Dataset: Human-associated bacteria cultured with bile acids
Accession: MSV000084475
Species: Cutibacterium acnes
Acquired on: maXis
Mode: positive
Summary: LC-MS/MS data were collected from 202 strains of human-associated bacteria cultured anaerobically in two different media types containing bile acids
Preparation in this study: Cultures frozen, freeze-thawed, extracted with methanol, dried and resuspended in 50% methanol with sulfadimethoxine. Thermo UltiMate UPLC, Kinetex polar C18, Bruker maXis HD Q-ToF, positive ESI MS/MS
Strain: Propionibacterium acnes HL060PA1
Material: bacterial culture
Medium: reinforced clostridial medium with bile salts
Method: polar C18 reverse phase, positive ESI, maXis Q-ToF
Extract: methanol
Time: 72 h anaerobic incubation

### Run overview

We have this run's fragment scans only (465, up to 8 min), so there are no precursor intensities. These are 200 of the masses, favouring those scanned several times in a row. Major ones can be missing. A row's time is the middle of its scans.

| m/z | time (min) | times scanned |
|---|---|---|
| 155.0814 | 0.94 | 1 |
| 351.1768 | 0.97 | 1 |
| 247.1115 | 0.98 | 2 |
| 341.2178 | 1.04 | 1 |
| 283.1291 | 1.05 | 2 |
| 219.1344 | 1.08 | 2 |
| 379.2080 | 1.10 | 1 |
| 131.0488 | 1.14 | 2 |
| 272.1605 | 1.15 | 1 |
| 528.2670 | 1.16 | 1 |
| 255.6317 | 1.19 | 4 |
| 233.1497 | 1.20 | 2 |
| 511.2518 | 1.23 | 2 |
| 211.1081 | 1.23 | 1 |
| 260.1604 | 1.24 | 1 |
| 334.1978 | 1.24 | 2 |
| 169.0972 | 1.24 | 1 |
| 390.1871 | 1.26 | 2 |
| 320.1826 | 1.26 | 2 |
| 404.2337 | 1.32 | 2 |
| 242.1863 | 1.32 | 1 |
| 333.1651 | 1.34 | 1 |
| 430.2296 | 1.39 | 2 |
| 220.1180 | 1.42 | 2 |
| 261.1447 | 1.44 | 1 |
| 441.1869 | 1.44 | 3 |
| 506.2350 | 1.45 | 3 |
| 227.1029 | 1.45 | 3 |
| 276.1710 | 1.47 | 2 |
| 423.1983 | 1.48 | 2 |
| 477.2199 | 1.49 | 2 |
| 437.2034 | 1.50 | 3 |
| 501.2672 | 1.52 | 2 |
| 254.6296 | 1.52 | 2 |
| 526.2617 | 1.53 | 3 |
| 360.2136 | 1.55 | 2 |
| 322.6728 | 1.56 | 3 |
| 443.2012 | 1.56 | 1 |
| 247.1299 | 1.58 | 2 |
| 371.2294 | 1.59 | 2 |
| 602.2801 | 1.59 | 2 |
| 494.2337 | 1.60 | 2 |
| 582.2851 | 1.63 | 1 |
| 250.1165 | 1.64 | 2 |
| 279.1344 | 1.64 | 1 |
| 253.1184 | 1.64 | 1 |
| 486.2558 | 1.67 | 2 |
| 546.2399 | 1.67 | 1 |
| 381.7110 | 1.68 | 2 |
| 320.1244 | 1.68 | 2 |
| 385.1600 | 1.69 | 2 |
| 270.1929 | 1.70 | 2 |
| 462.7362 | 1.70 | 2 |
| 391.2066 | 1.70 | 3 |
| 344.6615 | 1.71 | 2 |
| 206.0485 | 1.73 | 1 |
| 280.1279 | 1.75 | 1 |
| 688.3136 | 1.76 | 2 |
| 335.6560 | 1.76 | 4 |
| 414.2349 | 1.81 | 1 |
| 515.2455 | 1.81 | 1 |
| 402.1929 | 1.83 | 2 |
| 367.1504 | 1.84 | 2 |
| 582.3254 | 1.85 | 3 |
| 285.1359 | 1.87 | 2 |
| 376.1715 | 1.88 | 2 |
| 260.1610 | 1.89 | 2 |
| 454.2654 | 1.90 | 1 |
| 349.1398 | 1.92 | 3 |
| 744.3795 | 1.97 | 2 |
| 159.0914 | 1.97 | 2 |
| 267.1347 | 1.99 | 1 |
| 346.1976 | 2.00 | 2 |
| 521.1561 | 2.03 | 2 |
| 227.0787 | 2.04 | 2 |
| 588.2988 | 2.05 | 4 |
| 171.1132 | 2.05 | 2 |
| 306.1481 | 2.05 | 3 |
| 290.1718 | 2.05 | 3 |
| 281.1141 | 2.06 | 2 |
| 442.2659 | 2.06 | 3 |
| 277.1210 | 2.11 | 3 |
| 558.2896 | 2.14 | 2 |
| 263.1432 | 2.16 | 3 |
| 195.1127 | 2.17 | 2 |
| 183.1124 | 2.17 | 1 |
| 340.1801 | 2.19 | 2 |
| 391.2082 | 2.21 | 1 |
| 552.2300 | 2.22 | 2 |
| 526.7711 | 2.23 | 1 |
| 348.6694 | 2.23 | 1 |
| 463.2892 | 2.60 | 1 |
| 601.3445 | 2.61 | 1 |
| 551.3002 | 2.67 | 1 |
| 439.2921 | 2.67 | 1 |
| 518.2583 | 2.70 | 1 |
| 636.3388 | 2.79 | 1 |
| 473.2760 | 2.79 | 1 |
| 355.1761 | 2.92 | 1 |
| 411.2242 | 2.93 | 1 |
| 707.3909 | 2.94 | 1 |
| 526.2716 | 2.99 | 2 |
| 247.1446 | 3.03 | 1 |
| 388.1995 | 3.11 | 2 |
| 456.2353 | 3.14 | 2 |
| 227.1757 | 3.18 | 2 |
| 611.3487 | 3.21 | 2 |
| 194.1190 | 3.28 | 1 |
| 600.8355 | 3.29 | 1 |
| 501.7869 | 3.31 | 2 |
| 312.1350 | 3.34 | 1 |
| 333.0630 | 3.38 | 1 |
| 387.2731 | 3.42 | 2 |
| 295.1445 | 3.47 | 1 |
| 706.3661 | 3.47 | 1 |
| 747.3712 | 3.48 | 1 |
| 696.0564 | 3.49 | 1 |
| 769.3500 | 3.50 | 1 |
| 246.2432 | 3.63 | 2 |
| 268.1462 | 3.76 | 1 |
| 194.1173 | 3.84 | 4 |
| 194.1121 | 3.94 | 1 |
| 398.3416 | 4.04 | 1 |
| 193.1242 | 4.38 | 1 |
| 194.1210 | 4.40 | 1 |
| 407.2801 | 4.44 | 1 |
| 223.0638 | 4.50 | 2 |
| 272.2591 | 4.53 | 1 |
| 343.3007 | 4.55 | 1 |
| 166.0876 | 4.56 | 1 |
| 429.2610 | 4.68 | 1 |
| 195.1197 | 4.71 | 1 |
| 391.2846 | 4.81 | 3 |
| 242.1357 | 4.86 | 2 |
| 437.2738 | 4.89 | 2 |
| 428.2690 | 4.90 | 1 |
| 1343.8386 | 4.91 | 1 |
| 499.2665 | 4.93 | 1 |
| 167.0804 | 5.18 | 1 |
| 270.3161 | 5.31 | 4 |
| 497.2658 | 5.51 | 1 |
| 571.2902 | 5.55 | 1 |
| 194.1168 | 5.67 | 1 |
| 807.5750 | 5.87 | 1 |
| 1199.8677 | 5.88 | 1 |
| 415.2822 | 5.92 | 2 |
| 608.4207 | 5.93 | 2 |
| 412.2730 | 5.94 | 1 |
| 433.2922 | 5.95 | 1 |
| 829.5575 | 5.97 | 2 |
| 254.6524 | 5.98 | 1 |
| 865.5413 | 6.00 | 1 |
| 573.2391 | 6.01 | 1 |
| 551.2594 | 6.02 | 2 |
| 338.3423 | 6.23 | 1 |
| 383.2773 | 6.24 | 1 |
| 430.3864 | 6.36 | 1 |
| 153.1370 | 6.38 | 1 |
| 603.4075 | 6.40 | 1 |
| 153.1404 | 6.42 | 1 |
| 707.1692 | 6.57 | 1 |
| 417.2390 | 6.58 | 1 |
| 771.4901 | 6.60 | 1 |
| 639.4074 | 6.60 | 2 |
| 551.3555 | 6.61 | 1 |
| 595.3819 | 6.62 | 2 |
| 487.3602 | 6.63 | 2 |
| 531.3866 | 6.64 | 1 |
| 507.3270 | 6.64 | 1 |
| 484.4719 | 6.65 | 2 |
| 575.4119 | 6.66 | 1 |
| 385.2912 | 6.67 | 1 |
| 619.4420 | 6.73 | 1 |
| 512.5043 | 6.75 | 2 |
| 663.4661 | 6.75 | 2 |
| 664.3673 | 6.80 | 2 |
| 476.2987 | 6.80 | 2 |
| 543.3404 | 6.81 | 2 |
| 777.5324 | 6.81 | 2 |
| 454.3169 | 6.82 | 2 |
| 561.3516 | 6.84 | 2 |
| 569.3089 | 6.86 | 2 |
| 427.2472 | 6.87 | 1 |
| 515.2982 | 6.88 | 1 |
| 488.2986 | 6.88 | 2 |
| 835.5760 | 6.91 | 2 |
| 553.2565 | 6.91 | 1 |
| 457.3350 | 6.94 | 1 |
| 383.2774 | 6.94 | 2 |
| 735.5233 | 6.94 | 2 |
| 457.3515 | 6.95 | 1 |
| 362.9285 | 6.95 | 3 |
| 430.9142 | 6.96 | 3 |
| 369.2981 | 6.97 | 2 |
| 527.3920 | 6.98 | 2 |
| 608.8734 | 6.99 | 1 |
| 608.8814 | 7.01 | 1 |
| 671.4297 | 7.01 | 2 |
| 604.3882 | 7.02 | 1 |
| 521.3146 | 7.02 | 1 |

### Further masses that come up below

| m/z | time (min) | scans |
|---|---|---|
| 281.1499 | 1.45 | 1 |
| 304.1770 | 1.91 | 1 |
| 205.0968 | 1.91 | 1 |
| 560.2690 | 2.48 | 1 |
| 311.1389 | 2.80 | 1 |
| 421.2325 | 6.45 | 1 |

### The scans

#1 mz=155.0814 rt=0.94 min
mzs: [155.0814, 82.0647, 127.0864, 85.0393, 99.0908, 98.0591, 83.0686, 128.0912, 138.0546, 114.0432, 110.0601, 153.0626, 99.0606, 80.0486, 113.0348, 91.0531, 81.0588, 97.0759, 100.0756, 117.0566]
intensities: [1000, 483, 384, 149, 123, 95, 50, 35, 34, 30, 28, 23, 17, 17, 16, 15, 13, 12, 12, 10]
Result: Likely Cyclo-prolylglycine, O=C1NCC(=O)N2CCCC12 or a close isomer (C7H10N2O2, [M+H]+). (p = 0.80). Class: Carboxylic acids and derivatives.
Peaks:
82.0647 = C5H8N+ loss of C2H3NO2
85.0393 = C3H5N2O+ loss of C4H6O
98.0591 = C5H8NO+ loss of C2H3NO
99.0908 = C5H11N2+ loss of C2O2
110.0601 = C6H8NO+ loss of CH3NO
127.0864 = C6H11N2O+ loss of CO
138.0546 = C7H8NO2+ loss of NH3
155.0814 = C7H11N2O2+ precursor

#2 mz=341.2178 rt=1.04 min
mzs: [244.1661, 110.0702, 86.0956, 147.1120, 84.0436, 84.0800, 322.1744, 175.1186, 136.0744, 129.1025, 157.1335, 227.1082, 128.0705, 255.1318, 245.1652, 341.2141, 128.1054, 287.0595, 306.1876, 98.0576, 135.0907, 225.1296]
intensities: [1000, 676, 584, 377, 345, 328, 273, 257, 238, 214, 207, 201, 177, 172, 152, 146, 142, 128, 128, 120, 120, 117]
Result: Tentatively prolylprolyllysine, NCCCCC(NC(=O)C1CCCN1C(=O)C1CCCN1)C(=O)O or a related isomer (C16H28N4O4, [M+H]+). A better scan would help confirm this. (p = 0.69).
Chance of each structure for C16H28N4O4 [M+H]+:
0.32 prolylprolyllysine, NCCCCC(NC(=O)C1CCCN1C(=O)C1CCCN1)C(=O)O
0.68 other
Peaks:
84.0436 = C4H6NO+
84.0800 = C5H10N+
86.0956 = C5H12N+
128.0705 = C6H10NO2+
129.1025 = C6H13N2O+
135.0907 = C8H11N2+
136.0744 = C6H8N4+•
147.1120 = C6H15N2O2+
157.1335 = C8H17N2O+
175.1186 = C6H15N4O2+
244.1661 = C11H22N3O3+ loss of C5H7NO
245.1652 = C15H21N2O+

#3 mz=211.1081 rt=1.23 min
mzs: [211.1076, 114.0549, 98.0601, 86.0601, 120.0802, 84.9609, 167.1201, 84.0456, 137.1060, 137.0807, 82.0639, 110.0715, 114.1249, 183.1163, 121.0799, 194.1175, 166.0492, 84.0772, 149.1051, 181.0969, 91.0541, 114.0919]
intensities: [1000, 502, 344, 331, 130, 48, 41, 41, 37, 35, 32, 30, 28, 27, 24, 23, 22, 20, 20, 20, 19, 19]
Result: Tentatively Cyclic-Pro-hyp, O=C1C2CC(O)CN2C(=O)C2CCCN12 or a related isomer (C10H14N2O3, [M+H]+). (p = 0.61). Class: Carboxylic acids and derivatives.
Peaks:
86.0601 = C4H8NO+
98.0601 = C5H8NO+
114.0549 = C5H8NO2+ loss of C5H7NO
120.0802 = C8H10N+ loss of C2H5NO3
166.0492 = C8H8NO3+ loss of C2H7N
211.1076 = C10H15N2O3+ precursor

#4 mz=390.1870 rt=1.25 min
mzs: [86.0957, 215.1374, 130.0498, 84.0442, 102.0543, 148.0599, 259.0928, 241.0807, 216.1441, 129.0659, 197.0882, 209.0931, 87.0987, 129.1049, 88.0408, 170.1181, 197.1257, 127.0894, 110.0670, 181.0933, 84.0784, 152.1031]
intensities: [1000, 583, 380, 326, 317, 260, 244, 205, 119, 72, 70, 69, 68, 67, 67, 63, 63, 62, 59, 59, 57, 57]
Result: Tentatively Leu-Glu-Glu, CC(C)CC(N)C(=O)NC(CCC(=O)O)C(=O)NC(CCC(=O)O)C(=O)O or a related isomer (C16H27N3O8, [M+H]+). (p = 0.52). Class: Polypeptides.
Chance of each structure for C16H27N3O8 [M+H]+:
0.40 Leu-Glu-Glu, CC(C)CC(N)C(=O)NC(CCC(=O)O)C(=O)NC(CCC(=O)O)C(=O)O
0.06 Ile-Glu-Glu, CCC(C)C(N)C(=O)NC(CCC(=O)O)C(=O)NC(CCC(=O)O)C(=O)O
0.54 other
Peaks:
84.0442 = C4H6NO+
86.0957 = C5H12N+
102.0543 = C4H8NO2+
129.0659 = C5H9N2O2+
130.0498 = C5H8NO3+
148.0599 = C5H10NO4+
152.1031 = C4H14N3O3+
170.1181 = C9H16NO2+
209.0931 = C10H13N2O3+
241.0807 = C10H13N2O5+
259.0928 = C10H15N2O6+

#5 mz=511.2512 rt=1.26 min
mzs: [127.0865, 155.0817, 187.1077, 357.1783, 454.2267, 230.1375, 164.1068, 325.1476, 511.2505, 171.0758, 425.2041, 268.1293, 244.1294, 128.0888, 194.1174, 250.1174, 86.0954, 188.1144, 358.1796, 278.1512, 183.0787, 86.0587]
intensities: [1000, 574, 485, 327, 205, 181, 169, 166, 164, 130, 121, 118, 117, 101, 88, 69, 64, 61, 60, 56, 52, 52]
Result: Tentatively CC(NC(=O)C1CCCN1C(=O)CNC(=O)C1CC(O)CN1C(=O)C1CCCN1C(=O)CN)C(=O)O or a related isomer (C22H34N6O8, [M+H]+). (p = 0.69). Class: Polypeptides.
Peaks:
86.0954 = C5H12N+
127.0865 = C6H11N2O+
155.0817 = C7H11N2O2+
164.1068 = C10H14NO+
171.0758 = C7H11N2O3+
187.1077 = C8H15N2O3+
188.1144 = C6H14N5O2+
194.1174 = C11H16NO2+
244.1294 = C10H18N3O4+
268.1293 = C12H18N3O4+
325.1476 = C9H21N6O7+
425.2041 = C19H29N4O7+ loss of C3H6N2O
511.2505 = C22H35N6O8+ precursor

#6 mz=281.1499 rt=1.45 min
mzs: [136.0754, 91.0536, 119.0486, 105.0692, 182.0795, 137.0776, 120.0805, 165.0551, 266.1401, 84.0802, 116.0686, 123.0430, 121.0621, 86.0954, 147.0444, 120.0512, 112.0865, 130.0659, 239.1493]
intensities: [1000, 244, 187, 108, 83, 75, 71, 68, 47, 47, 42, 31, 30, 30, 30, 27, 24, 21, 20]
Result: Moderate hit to Tyrosyl-Valine, CC(C)C(NC(=O)C(N)Cc1ccc(O)cc1)C(=O)O; C14H20N2O4 as [M+H]+. The formula is firmer than the structure. (Carboxylic acids and derivatives).
Peaks:
84.0802 = C5H10N+
91.0536 = C7H7+
119.0486 = C8H7O+
120.0805 = C8H10N+
136.0754 = C8H10NO+

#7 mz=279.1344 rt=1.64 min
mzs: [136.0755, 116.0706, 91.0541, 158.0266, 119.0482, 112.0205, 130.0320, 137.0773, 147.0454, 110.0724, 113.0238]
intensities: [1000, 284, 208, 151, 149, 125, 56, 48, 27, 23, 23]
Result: Tentative: tyrosyl-proline (C14H18N2O4, [M+H]+), NC(Cc1ccc(O)cc1)C(=O)N1CCCC1C(=O)O, or a close isomer. Compound class: Organic acids and derivatives / Carboxylic acids and derivatives.
Peaks:
91.0541 = C7H7+
116.0706 = C5H10NO2+
119.0482 = C8H7O+
136.0755 = C8H10NO+

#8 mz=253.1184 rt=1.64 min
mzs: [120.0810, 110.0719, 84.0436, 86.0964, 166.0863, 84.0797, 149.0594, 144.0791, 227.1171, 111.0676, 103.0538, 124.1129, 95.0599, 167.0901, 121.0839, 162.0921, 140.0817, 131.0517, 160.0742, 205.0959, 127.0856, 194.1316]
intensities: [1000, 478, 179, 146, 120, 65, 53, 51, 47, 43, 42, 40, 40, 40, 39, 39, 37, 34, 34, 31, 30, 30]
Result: Tentatively Ser-phe, NC(CO)C(=O)NC(Cc1ccccc1)C(=O)O or a related isomer (C12H16N2O4, [M+H]+). (p = 0.70). Class: Carboxylic acids and derivatives.
Chance of each structure for C12H16N2O4 [M+H]+:
0.27 Ser-phe, NC(CO)C(=O)NC(Cc1ccccc1)C(=O)O
0.05 H-Phe-Ser-OH, NC(Cc1ccccc1)C(=O)NC(CO)C(=O)O
0.68 other
Peaks:
84.0436 = C4H6NO+
86.0964 = C5H12N+
103.0538 = C8H7+
120.0810 = C8H10N+
124.1129 = C8H14N+
149.0594 = C9H9O2+
166.0863 = C9H12NO2+ loss of C3H5NO2

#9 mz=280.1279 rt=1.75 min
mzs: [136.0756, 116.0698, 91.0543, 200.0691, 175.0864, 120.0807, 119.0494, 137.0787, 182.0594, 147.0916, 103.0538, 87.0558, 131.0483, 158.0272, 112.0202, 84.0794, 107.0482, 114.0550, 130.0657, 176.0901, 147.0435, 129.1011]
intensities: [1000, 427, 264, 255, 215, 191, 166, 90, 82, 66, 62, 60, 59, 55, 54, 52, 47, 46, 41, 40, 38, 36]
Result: Tentatively asparaginyl-phenylalanine, NC(=O)CC(N)C(=O)NC(Cc1ccccc1)C(=O)O or a related isomer (C13H17N3O4, [M+H]+). (p = 0.56). Class: Carboxylic acids and derivatives.
Peaks:
87.0558 = C3H7N2O+
91.0543 = C7H7+
103.0538 = C8H7+
107.0482 = C7H7O+
114.0550 = C5H8NO2+
116.0698 = C5H10NO2+
119.0494 = C8H7O+
120.0807 = C8H10N+
130.0657 = C9H8N+
131.0483 = C9H7O+
136.0756 = C8H10NO+
147.0916 = C9H11N2+
175.0864 = C10H11N2O+
182.0594 = C12H8NO+

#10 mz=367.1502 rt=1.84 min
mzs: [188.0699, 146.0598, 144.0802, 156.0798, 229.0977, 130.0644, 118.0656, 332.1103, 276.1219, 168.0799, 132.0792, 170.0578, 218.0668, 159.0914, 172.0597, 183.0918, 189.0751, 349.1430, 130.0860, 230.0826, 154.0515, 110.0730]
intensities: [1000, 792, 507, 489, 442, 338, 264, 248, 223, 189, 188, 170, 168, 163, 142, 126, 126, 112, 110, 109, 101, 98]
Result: Tentative: 1-beta-D-Glucopyranosyl-L-tryptophan (C17H22N2O7, [M+H]+), NC(Cc1cn(C2OC(CO)C(O)C(O)C2O)c2ccccc12)C(=O)O, or a close isomer. (Nucleoside and nucleotide analogues).
Peaks:
118.0656 = C8H8N+
130.0644 = C9H8N+
144.0802 = C10H10N+
146.0598 = C9H8NO+
156.0798 = C11H10N+
159.0914 = C10H11N2+
168.0799 = C12H10N+
170.0578 = C8H10O4+•
172.0597 = C7H10NO4+
183.0918 = C12H11N2+
188.0699 = C11H10NO2+
218.0668 = C8H12NO6+
229.0977 = C13H13N2O2+
230.0826 = C16H10N2+•
276.1219 = C15H18NO4+ loss of C2H5NO3

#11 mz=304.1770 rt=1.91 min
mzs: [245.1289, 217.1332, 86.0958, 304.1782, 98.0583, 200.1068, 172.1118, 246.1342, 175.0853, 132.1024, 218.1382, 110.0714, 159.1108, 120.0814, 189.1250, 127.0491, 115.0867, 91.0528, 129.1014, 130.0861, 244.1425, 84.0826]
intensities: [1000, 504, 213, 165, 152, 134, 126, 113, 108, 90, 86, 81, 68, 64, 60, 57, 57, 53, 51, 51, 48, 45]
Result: Likely N=C(N)NCCCC1NC(=O)C(Cc2ccccc2)NC1=O or a close isomer (C15H21N5O2, [M+H]+). (p = 0.73). Class: Carboxylic acids and derivatives.
Peaks:
86.0958 = C5H12N+
110.0714 = C5H8N3+
115.0867 = C5H11N2O+
120.0814 = C8H10N+
129.1014 = C6H13N2O+
130.0861 = C6H12NO2+
132.1024 = C6H14NO2+
172.1118 = C12H14N+
175.0853 = C8H9N5+•
200.1068 = C13H14NO+
217.1332 = C13H17N2O+ loss of C2H5N3O
245.1289 = C14H17N2O2+ loss of CH5N3
304.1782 = C15H22N5O2+ precursor

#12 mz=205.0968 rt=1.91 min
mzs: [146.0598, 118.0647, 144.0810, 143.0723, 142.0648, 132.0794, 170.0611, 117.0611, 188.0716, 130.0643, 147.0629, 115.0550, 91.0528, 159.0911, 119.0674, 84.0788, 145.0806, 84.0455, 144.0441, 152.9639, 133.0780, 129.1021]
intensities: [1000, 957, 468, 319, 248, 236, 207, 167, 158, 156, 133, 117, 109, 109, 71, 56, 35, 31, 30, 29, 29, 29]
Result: C11H12N2O2, seen as [M+H]+. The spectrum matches Tryptophan, NC(Cc1c[nH]c2ccccc12)C(=O)O (MSI level 2). (Indoles and derivatives).
Peaks:
115.0550 = C9H7+ loss of C2H6N2O2
118.0647 = C8H8N+ (piece *c1c[nH]c2ccccc12)
130.0643 = C9H8N+ indolylmethyl (quinolinium)
142.0648 = C10H8N+ loss of CH5NO2
143.0723 = C10H9N+•
144.0810 = C10H10N+ loss of CH3NO2
146.0598 = C9H8NO+ loss of C2H5NO
159.0911 = C10H11N2+ tryptophan immonium
188.0716 = C11H10NO2+ loss of NH3

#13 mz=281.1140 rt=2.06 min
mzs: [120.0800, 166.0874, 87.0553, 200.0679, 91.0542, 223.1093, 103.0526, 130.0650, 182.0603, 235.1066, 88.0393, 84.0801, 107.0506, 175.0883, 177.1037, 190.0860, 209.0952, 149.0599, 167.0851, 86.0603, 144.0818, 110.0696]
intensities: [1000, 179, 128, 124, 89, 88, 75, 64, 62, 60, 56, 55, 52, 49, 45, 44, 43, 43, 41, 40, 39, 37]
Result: Tentative: Asp-Phe (C13H16N2O5, [M+H]+), NC(CC(=O)O)C(O)=NC(Cc1ccccc1)C(=O)O, or a close isomer. Belongs to Carboxylic acids and derivatives.
Peaks:
88.0393 = C3H6NO2+
91.0542 = C7H7+
120.0800 = C8H10N+
130.0650 = C9H8N+
149.0599 = C9H9O2+
182.0603 = C12H8NO+
190.0860 = C11H12NO2+ loss of C2H5NO3
200.0679 = C9H12O5+•
235.1066 = C12H15N2O3+ loss of CH2O2

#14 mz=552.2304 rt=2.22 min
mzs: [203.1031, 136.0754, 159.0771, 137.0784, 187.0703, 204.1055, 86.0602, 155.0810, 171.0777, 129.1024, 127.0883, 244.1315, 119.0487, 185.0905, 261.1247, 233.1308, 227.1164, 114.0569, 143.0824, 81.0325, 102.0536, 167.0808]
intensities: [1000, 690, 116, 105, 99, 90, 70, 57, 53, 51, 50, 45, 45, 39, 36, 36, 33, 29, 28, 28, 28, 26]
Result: Tentatively CC(NC(=O)C(N)CC(=O)O)C(=O)NC(Cc1ccc(O)cc1)C(=O)N1CCCC1C(=O)NC(CO)C(=O)O or a related isomer (C24H33N5O10, [M+H]+). (p = 0.52). Class: Polypeptides.
Peaks:
86.0602 = C4H8NO+
119.0487 = C8H7O+
129.1024 = C6H13N2O+
136.0754 = C8H10NO+
155.0810 = C7H11N2O2+
159.0771 = C6H11N2O3+
203.1031 = C8H15N2O4+

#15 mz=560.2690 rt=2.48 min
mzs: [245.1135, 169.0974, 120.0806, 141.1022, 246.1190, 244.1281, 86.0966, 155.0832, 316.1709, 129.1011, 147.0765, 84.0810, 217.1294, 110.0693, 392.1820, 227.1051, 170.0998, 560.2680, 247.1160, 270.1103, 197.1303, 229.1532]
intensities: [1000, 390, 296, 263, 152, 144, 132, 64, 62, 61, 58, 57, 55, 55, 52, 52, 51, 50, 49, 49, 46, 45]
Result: Likely CC(N)C(=O)N1CCCC1C(=O)NC(Cc1ccccc1)C(=O)N1CCCC1C(=O)NC(CCC(=O)O)C(=O)O or a close isomer (C27H37N5O8, [M+H]+). (p = 0.72). Class: Polypeptides.
Peaks:
84.0810 = C5H10N+
86.0966 = C5H12N+
120.0806 = C8H10N+
141.1022 = C7H13N2O+
147.0765 = C5H11N2O3+
169.0974 = C8H13N2O2+
217.1294 = C8H17N4O3+
244.1281 = C10H18N3O4+
245.1135 = C10H17N2O5+
392.1820 = C19H26N3O6+
560.2680 = C27H38N5O8+ precursor

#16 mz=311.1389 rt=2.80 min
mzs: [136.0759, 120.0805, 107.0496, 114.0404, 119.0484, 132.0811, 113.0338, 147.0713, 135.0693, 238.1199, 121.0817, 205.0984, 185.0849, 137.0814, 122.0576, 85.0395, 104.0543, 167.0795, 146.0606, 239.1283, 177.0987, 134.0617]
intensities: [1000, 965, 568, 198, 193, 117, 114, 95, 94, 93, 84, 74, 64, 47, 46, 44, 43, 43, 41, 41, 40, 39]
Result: Likely cyclo(L-Tyr-Phe), O=C1NC(Cc2ccc(O)cc2)C(=O)NC1Cc1ccccc1 or a close isomer (C18H18N2O3, [M+H]+). (p = 0.72). Class: Carboxylic acids and derivatives.
Peaks:
85.0395 = C3H5N2O+
107.0496 = C7H7O+
113.0338 = C4H5N2O2+
119.0484 = C8H7O+
120.0805 = C8H10N+
132.0811 = C9H10N+
136.0759 = C8H10NO+
146.0606 = C9H8NO+
205.0984 = C11H13N2O2+

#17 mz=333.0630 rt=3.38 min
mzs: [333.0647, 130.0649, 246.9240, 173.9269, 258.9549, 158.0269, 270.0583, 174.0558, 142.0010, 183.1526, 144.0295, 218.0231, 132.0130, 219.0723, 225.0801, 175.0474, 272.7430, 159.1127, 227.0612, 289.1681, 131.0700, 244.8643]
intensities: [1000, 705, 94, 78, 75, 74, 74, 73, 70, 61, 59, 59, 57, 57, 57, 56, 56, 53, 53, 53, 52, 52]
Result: Likely Sulfadimethoxine, COc1cc(NS(=O)(=O)c2ccc(N)cc2)nc(OC)n1 or a close isomer (C12H14N4O4S, [M+Na]+). (p = 0.78). Class: Benzene and substituted derivatives. Another ion of the same compound would help confirm this.
Peaks:
130.0649 = C9H8N+
144.0295 = C5H6NO4+
158.0269 = C6H8NO2S+
175.0474 = C7H8N2NaO2+
218.0231 = C6H8N3O4S+
225.0801 = C9H13N4OS+
227.0612 = C11H12N2NaS+
333.0647 = C12H14N4NaO4S+ precursor

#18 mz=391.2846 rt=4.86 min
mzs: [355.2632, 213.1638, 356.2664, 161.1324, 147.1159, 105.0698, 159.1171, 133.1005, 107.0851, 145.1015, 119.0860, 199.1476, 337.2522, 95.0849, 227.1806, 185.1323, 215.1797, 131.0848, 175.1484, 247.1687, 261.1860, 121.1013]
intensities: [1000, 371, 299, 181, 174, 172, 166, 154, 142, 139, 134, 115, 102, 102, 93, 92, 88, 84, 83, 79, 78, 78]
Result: C24H40O5, seen as [M+H-H2O]+. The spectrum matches cholic acid, CC(CCC(=O)O)C1CCC2C3C(O)CC4CC(O)CCC4(C)C3CC(O)C12C (MSI level 2). Compound class: Lipids and lipid-like molecules / Steroids and steroid derivatives.
Peaks:
105.0698 = C8H9+
107.0851 = C8H11+
119.0860 = C9H11+
121.1013 = C9H13+
131.0848 = C10H11+
133.1005 = C10H13+
145.1015 = C11H13+
147.1159 = C11H15+
159.1171 = C12H15+
161.1324 = C12H17+
175.1484 = C13H19+
185.1323 = C14H17+
199.1476 = C15H19+
213.1638 = C16H21+
215.1797 = C16H23+
227.1806 = C17H23+
247.1687 = C16H23O2+
261.1860 = C17H25O2+
337.2522 = C24H33O+ loss of 3 H2O
355.2632 = C24H35O2+ loss of 2 H2O

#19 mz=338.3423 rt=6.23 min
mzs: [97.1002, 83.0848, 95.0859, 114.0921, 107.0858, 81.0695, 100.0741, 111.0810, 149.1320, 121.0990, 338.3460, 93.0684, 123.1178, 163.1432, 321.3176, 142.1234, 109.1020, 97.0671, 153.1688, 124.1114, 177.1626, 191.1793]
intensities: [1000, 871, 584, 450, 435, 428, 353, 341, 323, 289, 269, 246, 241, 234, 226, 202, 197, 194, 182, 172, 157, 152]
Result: Tentatively the lipid FA 22:1 amide (C22H43NO, [M+H]+). (p = 0.52).
Peaks:
81.0695 = C6H9+
83.0848 = C6H11+
95.0859 = C7H11+
97.1002 = C7H13+
107.0858 = C8H11+
109.1020 = C8H13+
111.0810 = C7H11O+
114.0921 = C6H12NO+
123.1178 = C9H15+
124.1114 = C8H14N+
142.1234 = C8H16NO+
149.1320 = C11H17+

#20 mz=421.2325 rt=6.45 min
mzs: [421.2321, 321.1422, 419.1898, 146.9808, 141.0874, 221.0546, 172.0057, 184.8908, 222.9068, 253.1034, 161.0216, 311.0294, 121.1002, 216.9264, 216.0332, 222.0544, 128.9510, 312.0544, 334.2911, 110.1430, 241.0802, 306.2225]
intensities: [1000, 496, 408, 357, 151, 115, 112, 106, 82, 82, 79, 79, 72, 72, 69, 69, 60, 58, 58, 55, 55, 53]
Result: Tentatively Tri(butoxyethyl)phosphate, CCCCOCCOP(=O)(OCCOCCCC)OCCOCCCC (C18H39O7P, [M+Na]+).

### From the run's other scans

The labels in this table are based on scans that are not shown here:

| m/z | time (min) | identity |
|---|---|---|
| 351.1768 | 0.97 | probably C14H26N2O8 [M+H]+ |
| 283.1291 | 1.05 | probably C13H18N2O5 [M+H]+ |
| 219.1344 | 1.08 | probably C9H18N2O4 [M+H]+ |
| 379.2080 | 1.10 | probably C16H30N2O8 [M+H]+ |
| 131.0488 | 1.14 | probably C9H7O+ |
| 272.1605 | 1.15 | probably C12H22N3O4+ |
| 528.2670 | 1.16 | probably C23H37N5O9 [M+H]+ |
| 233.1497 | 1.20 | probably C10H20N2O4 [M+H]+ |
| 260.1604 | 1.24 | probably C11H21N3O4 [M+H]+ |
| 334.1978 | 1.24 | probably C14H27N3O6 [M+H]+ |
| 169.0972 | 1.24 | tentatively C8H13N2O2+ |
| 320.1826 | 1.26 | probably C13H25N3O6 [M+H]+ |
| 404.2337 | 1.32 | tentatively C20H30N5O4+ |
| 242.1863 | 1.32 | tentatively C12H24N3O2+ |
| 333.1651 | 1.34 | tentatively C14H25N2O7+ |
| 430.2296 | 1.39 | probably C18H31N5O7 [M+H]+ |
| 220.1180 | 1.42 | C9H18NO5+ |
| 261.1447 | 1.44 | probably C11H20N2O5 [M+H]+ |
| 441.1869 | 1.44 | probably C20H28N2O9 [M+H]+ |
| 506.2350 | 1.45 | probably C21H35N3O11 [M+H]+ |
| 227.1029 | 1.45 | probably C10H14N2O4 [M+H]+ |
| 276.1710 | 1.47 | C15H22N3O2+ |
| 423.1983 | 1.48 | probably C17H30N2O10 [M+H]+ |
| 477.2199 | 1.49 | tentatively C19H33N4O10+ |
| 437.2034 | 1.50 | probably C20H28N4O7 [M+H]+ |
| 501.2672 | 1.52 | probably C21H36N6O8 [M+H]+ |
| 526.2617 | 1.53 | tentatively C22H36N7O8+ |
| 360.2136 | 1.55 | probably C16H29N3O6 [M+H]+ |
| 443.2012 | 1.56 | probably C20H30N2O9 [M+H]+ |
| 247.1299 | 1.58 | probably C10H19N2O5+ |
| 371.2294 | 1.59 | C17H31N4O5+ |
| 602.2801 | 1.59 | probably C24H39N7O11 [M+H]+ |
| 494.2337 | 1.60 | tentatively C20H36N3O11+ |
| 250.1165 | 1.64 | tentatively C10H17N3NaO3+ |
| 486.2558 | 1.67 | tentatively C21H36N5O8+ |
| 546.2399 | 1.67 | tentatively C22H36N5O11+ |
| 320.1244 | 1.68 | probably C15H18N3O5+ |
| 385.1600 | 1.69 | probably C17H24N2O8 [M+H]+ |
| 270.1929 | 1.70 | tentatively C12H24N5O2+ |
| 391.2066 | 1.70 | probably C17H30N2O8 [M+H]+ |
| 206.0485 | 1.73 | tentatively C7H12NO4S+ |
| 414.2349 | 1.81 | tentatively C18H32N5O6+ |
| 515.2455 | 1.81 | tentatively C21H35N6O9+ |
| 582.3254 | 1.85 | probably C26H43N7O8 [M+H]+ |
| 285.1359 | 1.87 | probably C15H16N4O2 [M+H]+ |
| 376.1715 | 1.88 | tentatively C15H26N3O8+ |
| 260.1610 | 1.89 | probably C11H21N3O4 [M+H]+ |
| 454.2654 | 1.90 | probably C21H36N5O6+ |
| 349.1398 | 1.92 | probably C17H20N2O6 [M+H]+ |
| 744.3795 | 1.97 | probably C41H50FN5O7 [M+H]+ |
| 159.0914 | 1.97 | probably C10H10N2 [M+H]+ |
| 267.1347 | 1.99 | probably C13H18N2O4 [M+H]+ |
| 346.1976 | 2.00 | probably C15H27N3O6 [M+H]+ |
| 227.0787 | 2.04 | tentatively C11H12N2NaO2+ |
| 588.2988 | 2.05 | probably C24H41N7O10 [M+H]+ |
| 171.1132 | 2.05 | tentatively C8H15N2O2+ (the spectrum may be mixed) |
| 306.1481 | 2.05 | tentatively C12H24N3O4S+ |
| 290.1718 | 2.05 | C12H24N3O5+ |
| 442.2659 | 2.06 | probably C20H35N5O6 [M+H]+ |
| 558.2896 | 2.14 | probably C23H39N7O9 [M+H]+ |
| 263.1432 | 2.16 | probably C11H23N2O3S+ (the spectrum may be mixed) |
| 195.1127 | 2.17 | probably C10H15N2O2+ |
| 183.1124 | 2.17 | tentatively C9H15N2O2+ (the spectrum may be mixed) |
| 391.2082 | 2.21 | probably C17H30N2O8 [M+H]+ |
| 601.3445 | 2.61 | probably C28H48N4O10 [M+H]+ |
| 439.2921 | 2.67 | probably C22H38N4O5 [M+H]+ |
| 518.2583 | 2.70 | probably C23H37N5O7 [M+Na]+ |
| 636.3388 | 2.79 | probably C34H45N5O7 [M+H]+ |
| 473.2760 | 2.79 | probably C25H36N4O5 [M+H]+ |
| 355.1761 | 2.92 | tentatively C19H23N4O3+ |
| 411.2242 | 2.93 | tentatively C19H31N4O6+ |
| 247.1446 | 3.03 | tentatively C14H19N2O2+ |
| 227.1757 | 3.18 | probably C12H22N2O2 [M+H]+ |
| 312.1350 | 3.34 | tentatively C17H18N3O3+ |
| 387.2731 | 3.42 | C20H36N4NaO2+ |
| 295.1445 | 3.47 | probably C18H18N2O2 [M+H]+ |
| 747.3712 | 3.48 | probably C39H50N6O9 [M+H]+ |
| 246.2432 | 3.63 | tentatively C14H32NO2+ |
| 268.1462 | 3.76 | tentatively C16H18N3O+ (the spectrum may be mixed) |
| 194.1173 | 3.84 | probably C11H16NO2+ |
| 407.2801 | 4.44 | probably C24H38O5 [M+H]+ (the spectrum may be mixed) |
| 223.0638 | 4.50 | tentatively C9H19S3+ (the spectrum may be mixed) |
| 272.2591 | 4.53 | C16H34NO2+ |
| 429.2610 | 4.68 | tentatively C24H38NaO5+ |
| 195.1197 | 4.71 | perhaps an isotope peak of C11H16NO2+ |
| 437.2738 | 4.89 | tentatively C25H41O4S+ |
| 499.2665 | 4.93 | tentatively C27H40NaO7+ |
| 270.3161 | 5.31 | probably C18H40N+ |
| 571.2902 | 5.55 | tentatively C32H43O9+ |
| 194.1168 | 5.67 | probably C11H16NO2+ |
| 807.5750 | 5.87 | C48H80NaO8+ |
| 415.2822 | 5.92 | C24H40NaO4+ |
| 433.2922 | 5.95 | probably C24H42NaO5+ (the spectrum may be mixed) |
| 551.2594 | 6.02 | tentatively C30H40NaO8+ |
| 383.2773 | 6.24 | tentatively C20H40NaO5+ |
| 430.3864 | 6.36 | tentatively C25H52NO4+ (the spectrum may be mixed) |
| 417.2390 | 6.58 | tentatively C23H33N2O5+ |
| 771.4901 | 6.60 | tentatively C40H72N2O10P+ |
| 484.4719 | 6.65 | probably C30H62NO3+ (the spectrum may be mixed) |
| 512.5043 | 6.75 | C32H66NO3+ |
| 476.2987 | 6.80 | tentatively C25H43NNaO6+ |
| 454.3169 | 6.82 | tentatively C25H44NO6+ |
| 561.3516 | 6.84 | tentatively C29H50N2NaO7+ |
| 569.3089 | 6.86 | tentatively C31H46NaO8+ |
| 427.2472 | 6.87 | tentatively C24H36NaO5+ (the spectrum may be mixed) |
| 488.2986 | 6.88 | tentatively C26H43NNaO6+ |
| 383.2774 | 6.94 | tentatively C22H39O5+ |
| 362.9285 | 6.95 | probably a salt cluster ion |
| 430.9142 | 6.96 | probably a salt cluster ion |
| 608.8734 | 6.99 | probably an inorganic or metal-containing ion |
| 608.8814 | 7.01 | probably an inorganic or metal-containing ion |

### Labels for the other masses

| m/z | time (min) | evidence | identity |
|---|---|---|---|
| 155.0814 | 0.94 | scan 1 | likely Cyclo-prolylglycine or an isomer, C7H10N2O2 [M+H]+ |
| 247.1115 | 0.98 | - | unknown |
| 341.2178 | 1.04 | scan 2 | tentatively prolylprolyllysine or an isomer, C16H28N4O4 [M+H]+ |
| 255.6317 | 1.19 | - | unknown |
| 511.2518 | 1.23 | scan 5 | tentatively CC(NC(=O)C1CCCN1C(=O)CNC(=O)C1CC(O)CN1C(=O)C1CCCN1C(=O)CN)C(=O)O or an isomer, C22H34N6O8 [M+H]+ |
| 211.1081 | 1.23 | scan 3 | tentatively Cyclic-Pro-hyp or an isomer, C10H14N2O3 [M+H]+ |
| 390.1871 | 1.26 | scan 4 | tentatively Leu-Glu-Glu or an isomer, C16H27N3O8 [M+H]+ |
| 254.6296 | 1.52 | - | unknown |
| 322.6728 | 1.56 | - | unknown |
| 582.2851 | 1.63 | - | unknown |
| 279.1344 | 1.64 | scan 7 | tentatively tyrosyl-proline or an isomer, C14H18N2O4 [M+H]+ |
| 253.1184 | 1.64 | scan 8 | tentatively Ser-phe or an isomer, C12H16N2O4 [M+H]+ |
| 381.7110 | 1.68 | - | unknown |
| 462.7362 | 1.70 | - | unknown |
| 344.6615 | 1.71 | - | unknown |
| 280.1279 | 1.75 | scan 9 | tentatively asparaginyl-phenylalanine or an isomer, C13H17N3O4 [M+H]+ |
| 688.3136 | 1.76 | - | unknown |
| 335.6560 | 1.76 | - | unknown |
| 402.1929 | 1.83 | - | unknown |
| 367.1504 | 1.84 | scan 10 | tentatively 1-beta-D-Glucopyranosyl-L-tryptophan or an isomer, C17H22N2O7 [M+H]+ |
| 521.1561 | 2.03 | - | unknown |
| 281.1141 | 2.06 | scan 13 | tentatively Asp-Phe or an isomer, C13H16N2O5 [M+H]+ |
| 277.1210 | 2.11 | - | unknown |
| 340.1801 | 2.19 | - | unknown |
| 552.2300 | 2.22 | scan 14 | tentatively CC(NC(=O)C(N)CC(=O)O)C(=O)NC(Cc1ccc(O)cc1)C(=O)N1CCCC1C(=O)NC(CO)C(=O)O or an isomer, C24H33N5O10 [M+H]+ |
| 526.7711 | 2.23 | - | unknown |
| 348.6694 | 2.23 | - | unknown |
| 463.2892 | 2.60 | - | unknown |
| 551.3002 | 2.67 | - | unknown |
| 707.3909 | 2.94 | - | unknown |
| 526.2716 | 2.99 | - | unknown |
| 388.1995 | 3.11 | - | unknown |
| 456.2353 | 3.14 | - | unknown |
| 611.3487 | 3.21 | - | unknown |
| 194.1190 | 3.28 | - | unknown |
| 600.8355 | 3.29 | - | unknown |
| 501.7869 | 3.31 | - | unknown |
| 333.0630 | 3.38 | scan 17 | likely Sulfadimethoxine or an isomer, C12H14N4O4S [M+Na]+, often an added standard |
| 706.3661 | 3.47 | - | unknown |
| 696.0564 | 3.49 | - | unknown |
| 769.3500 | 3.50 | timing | probably [M+Na]+ of the molecule that gives 747.3712 (C39H50N6O9) |
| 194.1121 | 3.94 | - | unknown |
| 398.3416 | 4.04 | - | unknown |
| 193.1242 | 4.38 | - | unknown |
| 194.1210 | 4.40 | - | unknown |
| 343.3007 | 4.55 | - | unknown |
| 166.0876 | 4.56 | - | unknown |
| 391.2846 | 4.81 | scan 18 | putatively cholic acid, C24H40O5 [M+H-H2O]+ |
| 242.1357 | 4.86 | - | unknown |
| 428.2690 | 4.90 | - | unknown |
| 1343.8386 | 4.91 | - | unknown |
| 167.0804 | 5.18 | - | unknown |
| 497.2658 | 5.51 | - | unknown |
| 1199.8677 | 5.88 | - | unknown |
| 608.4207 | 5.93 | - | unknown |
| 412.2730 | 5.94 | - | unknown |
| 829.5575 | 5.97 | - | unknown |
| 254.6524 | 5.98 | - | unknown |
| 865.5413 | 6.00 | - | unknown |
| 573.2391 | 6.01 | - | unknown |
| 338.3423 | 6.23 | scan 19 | tentatively FA 22:1 amide, C22H43NO [M+H]+, usually a lab contaminant |
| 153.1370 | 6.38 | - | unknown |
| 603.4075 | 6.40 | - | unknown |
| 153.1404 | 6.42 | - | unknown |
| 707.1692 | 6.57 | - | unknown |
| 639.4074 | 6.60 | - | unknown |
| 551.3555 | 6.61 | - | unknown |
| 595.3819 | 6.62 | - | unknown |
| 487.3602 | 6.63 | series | likely an ethoxylated polymer, in a series 44.026 Da apart in neutral mass |
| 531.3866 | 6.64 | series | likely an ethoxylated polymer, in a series 44.026 Da apart in neutral mass |
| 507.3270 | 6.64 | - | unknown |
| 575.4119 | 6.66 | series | likely an ethoxylated polymer, in a series 44.026 Da apart in neutral mass |
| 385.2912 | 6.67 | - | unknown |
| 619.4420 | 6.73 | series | likely an ethoxylated polymer, in a series 44.026 Da apart in neutral mass |
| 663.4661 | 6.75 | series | likely an ethoxylated polymer, in a series 44.026 Da apart in neutral mass |
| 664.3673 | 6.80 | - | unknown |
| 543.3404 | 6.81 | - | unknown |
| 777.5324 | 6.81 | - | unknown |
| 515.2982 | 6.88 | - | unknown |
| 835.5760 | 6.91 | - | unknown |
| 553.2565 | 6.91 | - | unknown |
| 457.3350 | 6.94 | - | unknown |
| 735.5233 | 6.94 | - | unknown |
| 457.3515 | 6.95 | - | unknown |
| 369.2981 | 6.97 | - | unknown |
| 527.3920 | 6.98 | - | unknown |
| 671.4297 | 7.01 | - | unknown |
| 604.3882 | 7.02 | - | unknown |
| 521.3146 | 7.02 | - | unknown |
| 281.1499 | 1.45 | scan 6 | tentatively Tyrosyl-Valine or an isomer, C14H20N2O4 [M+H]+ |
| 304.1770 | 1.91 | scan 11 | likely N=C(N)NCCCC1NC(=O)C(Cc2ccccc2)NC1=O or an isomer, C15H21N5O2 [M+H]+ |
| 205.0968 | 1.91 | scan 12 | putatively Tryptophan, C11H12N2O2 [M+H]+ |
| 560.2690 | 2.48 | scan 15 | likely CC(N)C(=O)N1CCCC1C(=O)NC(Cc1ccccc1)C(=O)N1CCCC1C(=O)NC(CCC(=O)O)C(=O)O or an isomer, C27H37N5O8 [M+H]+ |
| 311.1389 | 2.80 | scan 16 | likely cyclo(L-Tyr-Phe) or an isomer, C18H18N2O3 [M+H]+ |
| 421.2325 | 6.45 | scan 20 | tentatively Tri(butoxyethyl)phosphate, C18H39O7P [M+Na]+, usually a lab contaminant |

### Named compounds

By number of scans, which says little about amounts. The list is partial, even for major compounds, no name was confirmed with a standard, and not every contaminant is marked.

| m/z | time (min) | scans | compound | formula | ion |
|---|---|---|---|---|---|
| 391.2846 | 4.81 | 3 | putatively cholic acid | C24H40O5 | [M+H-H2O]+ |
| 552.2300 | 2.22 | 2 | tentatively CC(NC(=O)C(N)CC(=O)O)C(=O)NC(Cc1ccc(O)cc1)C(=O)N1CCCC1C(=O)NC(CO)C(=O)O or an isomer | C24H33N5O10 | [M+H]+ |
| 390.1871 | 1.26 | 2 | tentatively Leu-Glu-Glu or an isomer | C16H27N3O8 | [M+H]+ |
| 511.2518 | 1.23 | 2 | tentatively CC(NC(=O)C1CCCN1C(=O)CNC(=O)C1CC(O)CN1C(=O)C1CCCN1C(=O)CN)C(=O)O or an isomer | C22H34N6O8 | [M+H]+ |
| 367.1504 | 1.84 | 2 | tentatively 1-beta-D-Glucopyranosyl-L-tryptophan or an isomer | C17H22N2O7 | [M+H]+ |
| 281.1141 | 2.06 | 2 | tentatively Asp-Phe or an isomer | C13H16N2O5 | [M+H]+ |
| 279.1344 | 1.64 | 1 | tentatively tyrosyl-proline or an isomer | C14H18N2O4 | [M+H]+ |
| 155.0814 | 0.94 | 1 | likely Cyclo-prolylglycine or an isomer | C7H10N2O2 | [M+H]+ |
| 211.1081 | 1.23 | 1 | tentatively Cyclic-Pro-hyp or an isomer | C10H14N2O3 | [M+H]+ |
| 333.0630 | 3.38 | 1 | likely Sulfadimethoxine or an isomer, often an added standard | C12H14N4O4S | [M+Na]+ |
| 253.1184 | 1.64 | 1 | tentatively Ser-phe or an isomer | C12H16N2O4 | [M+H]+ |
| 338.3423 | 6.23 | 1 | tentatively FA 22:1 amide, usually a lab contaminant | C22H43NO | [M+H]+ |
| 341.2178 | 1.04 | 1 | tentatively prolylprolyllysine or an isomer | C16H28N4O4 | [M+H]+ |
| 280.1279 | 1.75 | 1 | tentatively asparaginyl-phenylalanine or an isomer | C13H17N3O4 | [M+H]+ |
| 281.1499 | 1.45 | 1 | tentatively Tyrosyl-Valine or an isomer | C14H20N2O4 | [M+H]+ |
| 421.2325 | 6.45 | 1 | tentatively Tri(butoxyethyl)phosphate, usually a lab contaminant | C18H39O7P | [M+Na]+ |
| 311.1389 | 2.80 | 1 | likely cyclo(L-Tyr-Phe) or an isomer | C18H18N2O3 | [M+H]+ |
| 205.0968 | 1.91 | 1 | putatively Tryptophan | C11H12N2O2 | [M+H]+ |
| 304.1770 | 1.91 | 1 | likely N=C(N)NCCCC1NC(=O)C(Cc2ccccc2)NC1=O or an isomer | C15H21N5O2 | [M+H]+ |
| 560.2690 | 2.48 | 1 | likely CC(N)C(=O)N1CCCC1C(=O)NC(Cc1ccccc1)C(=O)N1CCCC1C(=O)NC(CCC(=O)O)C(=O)O or an isomer | C27H37N5O8 | [M+H]+ |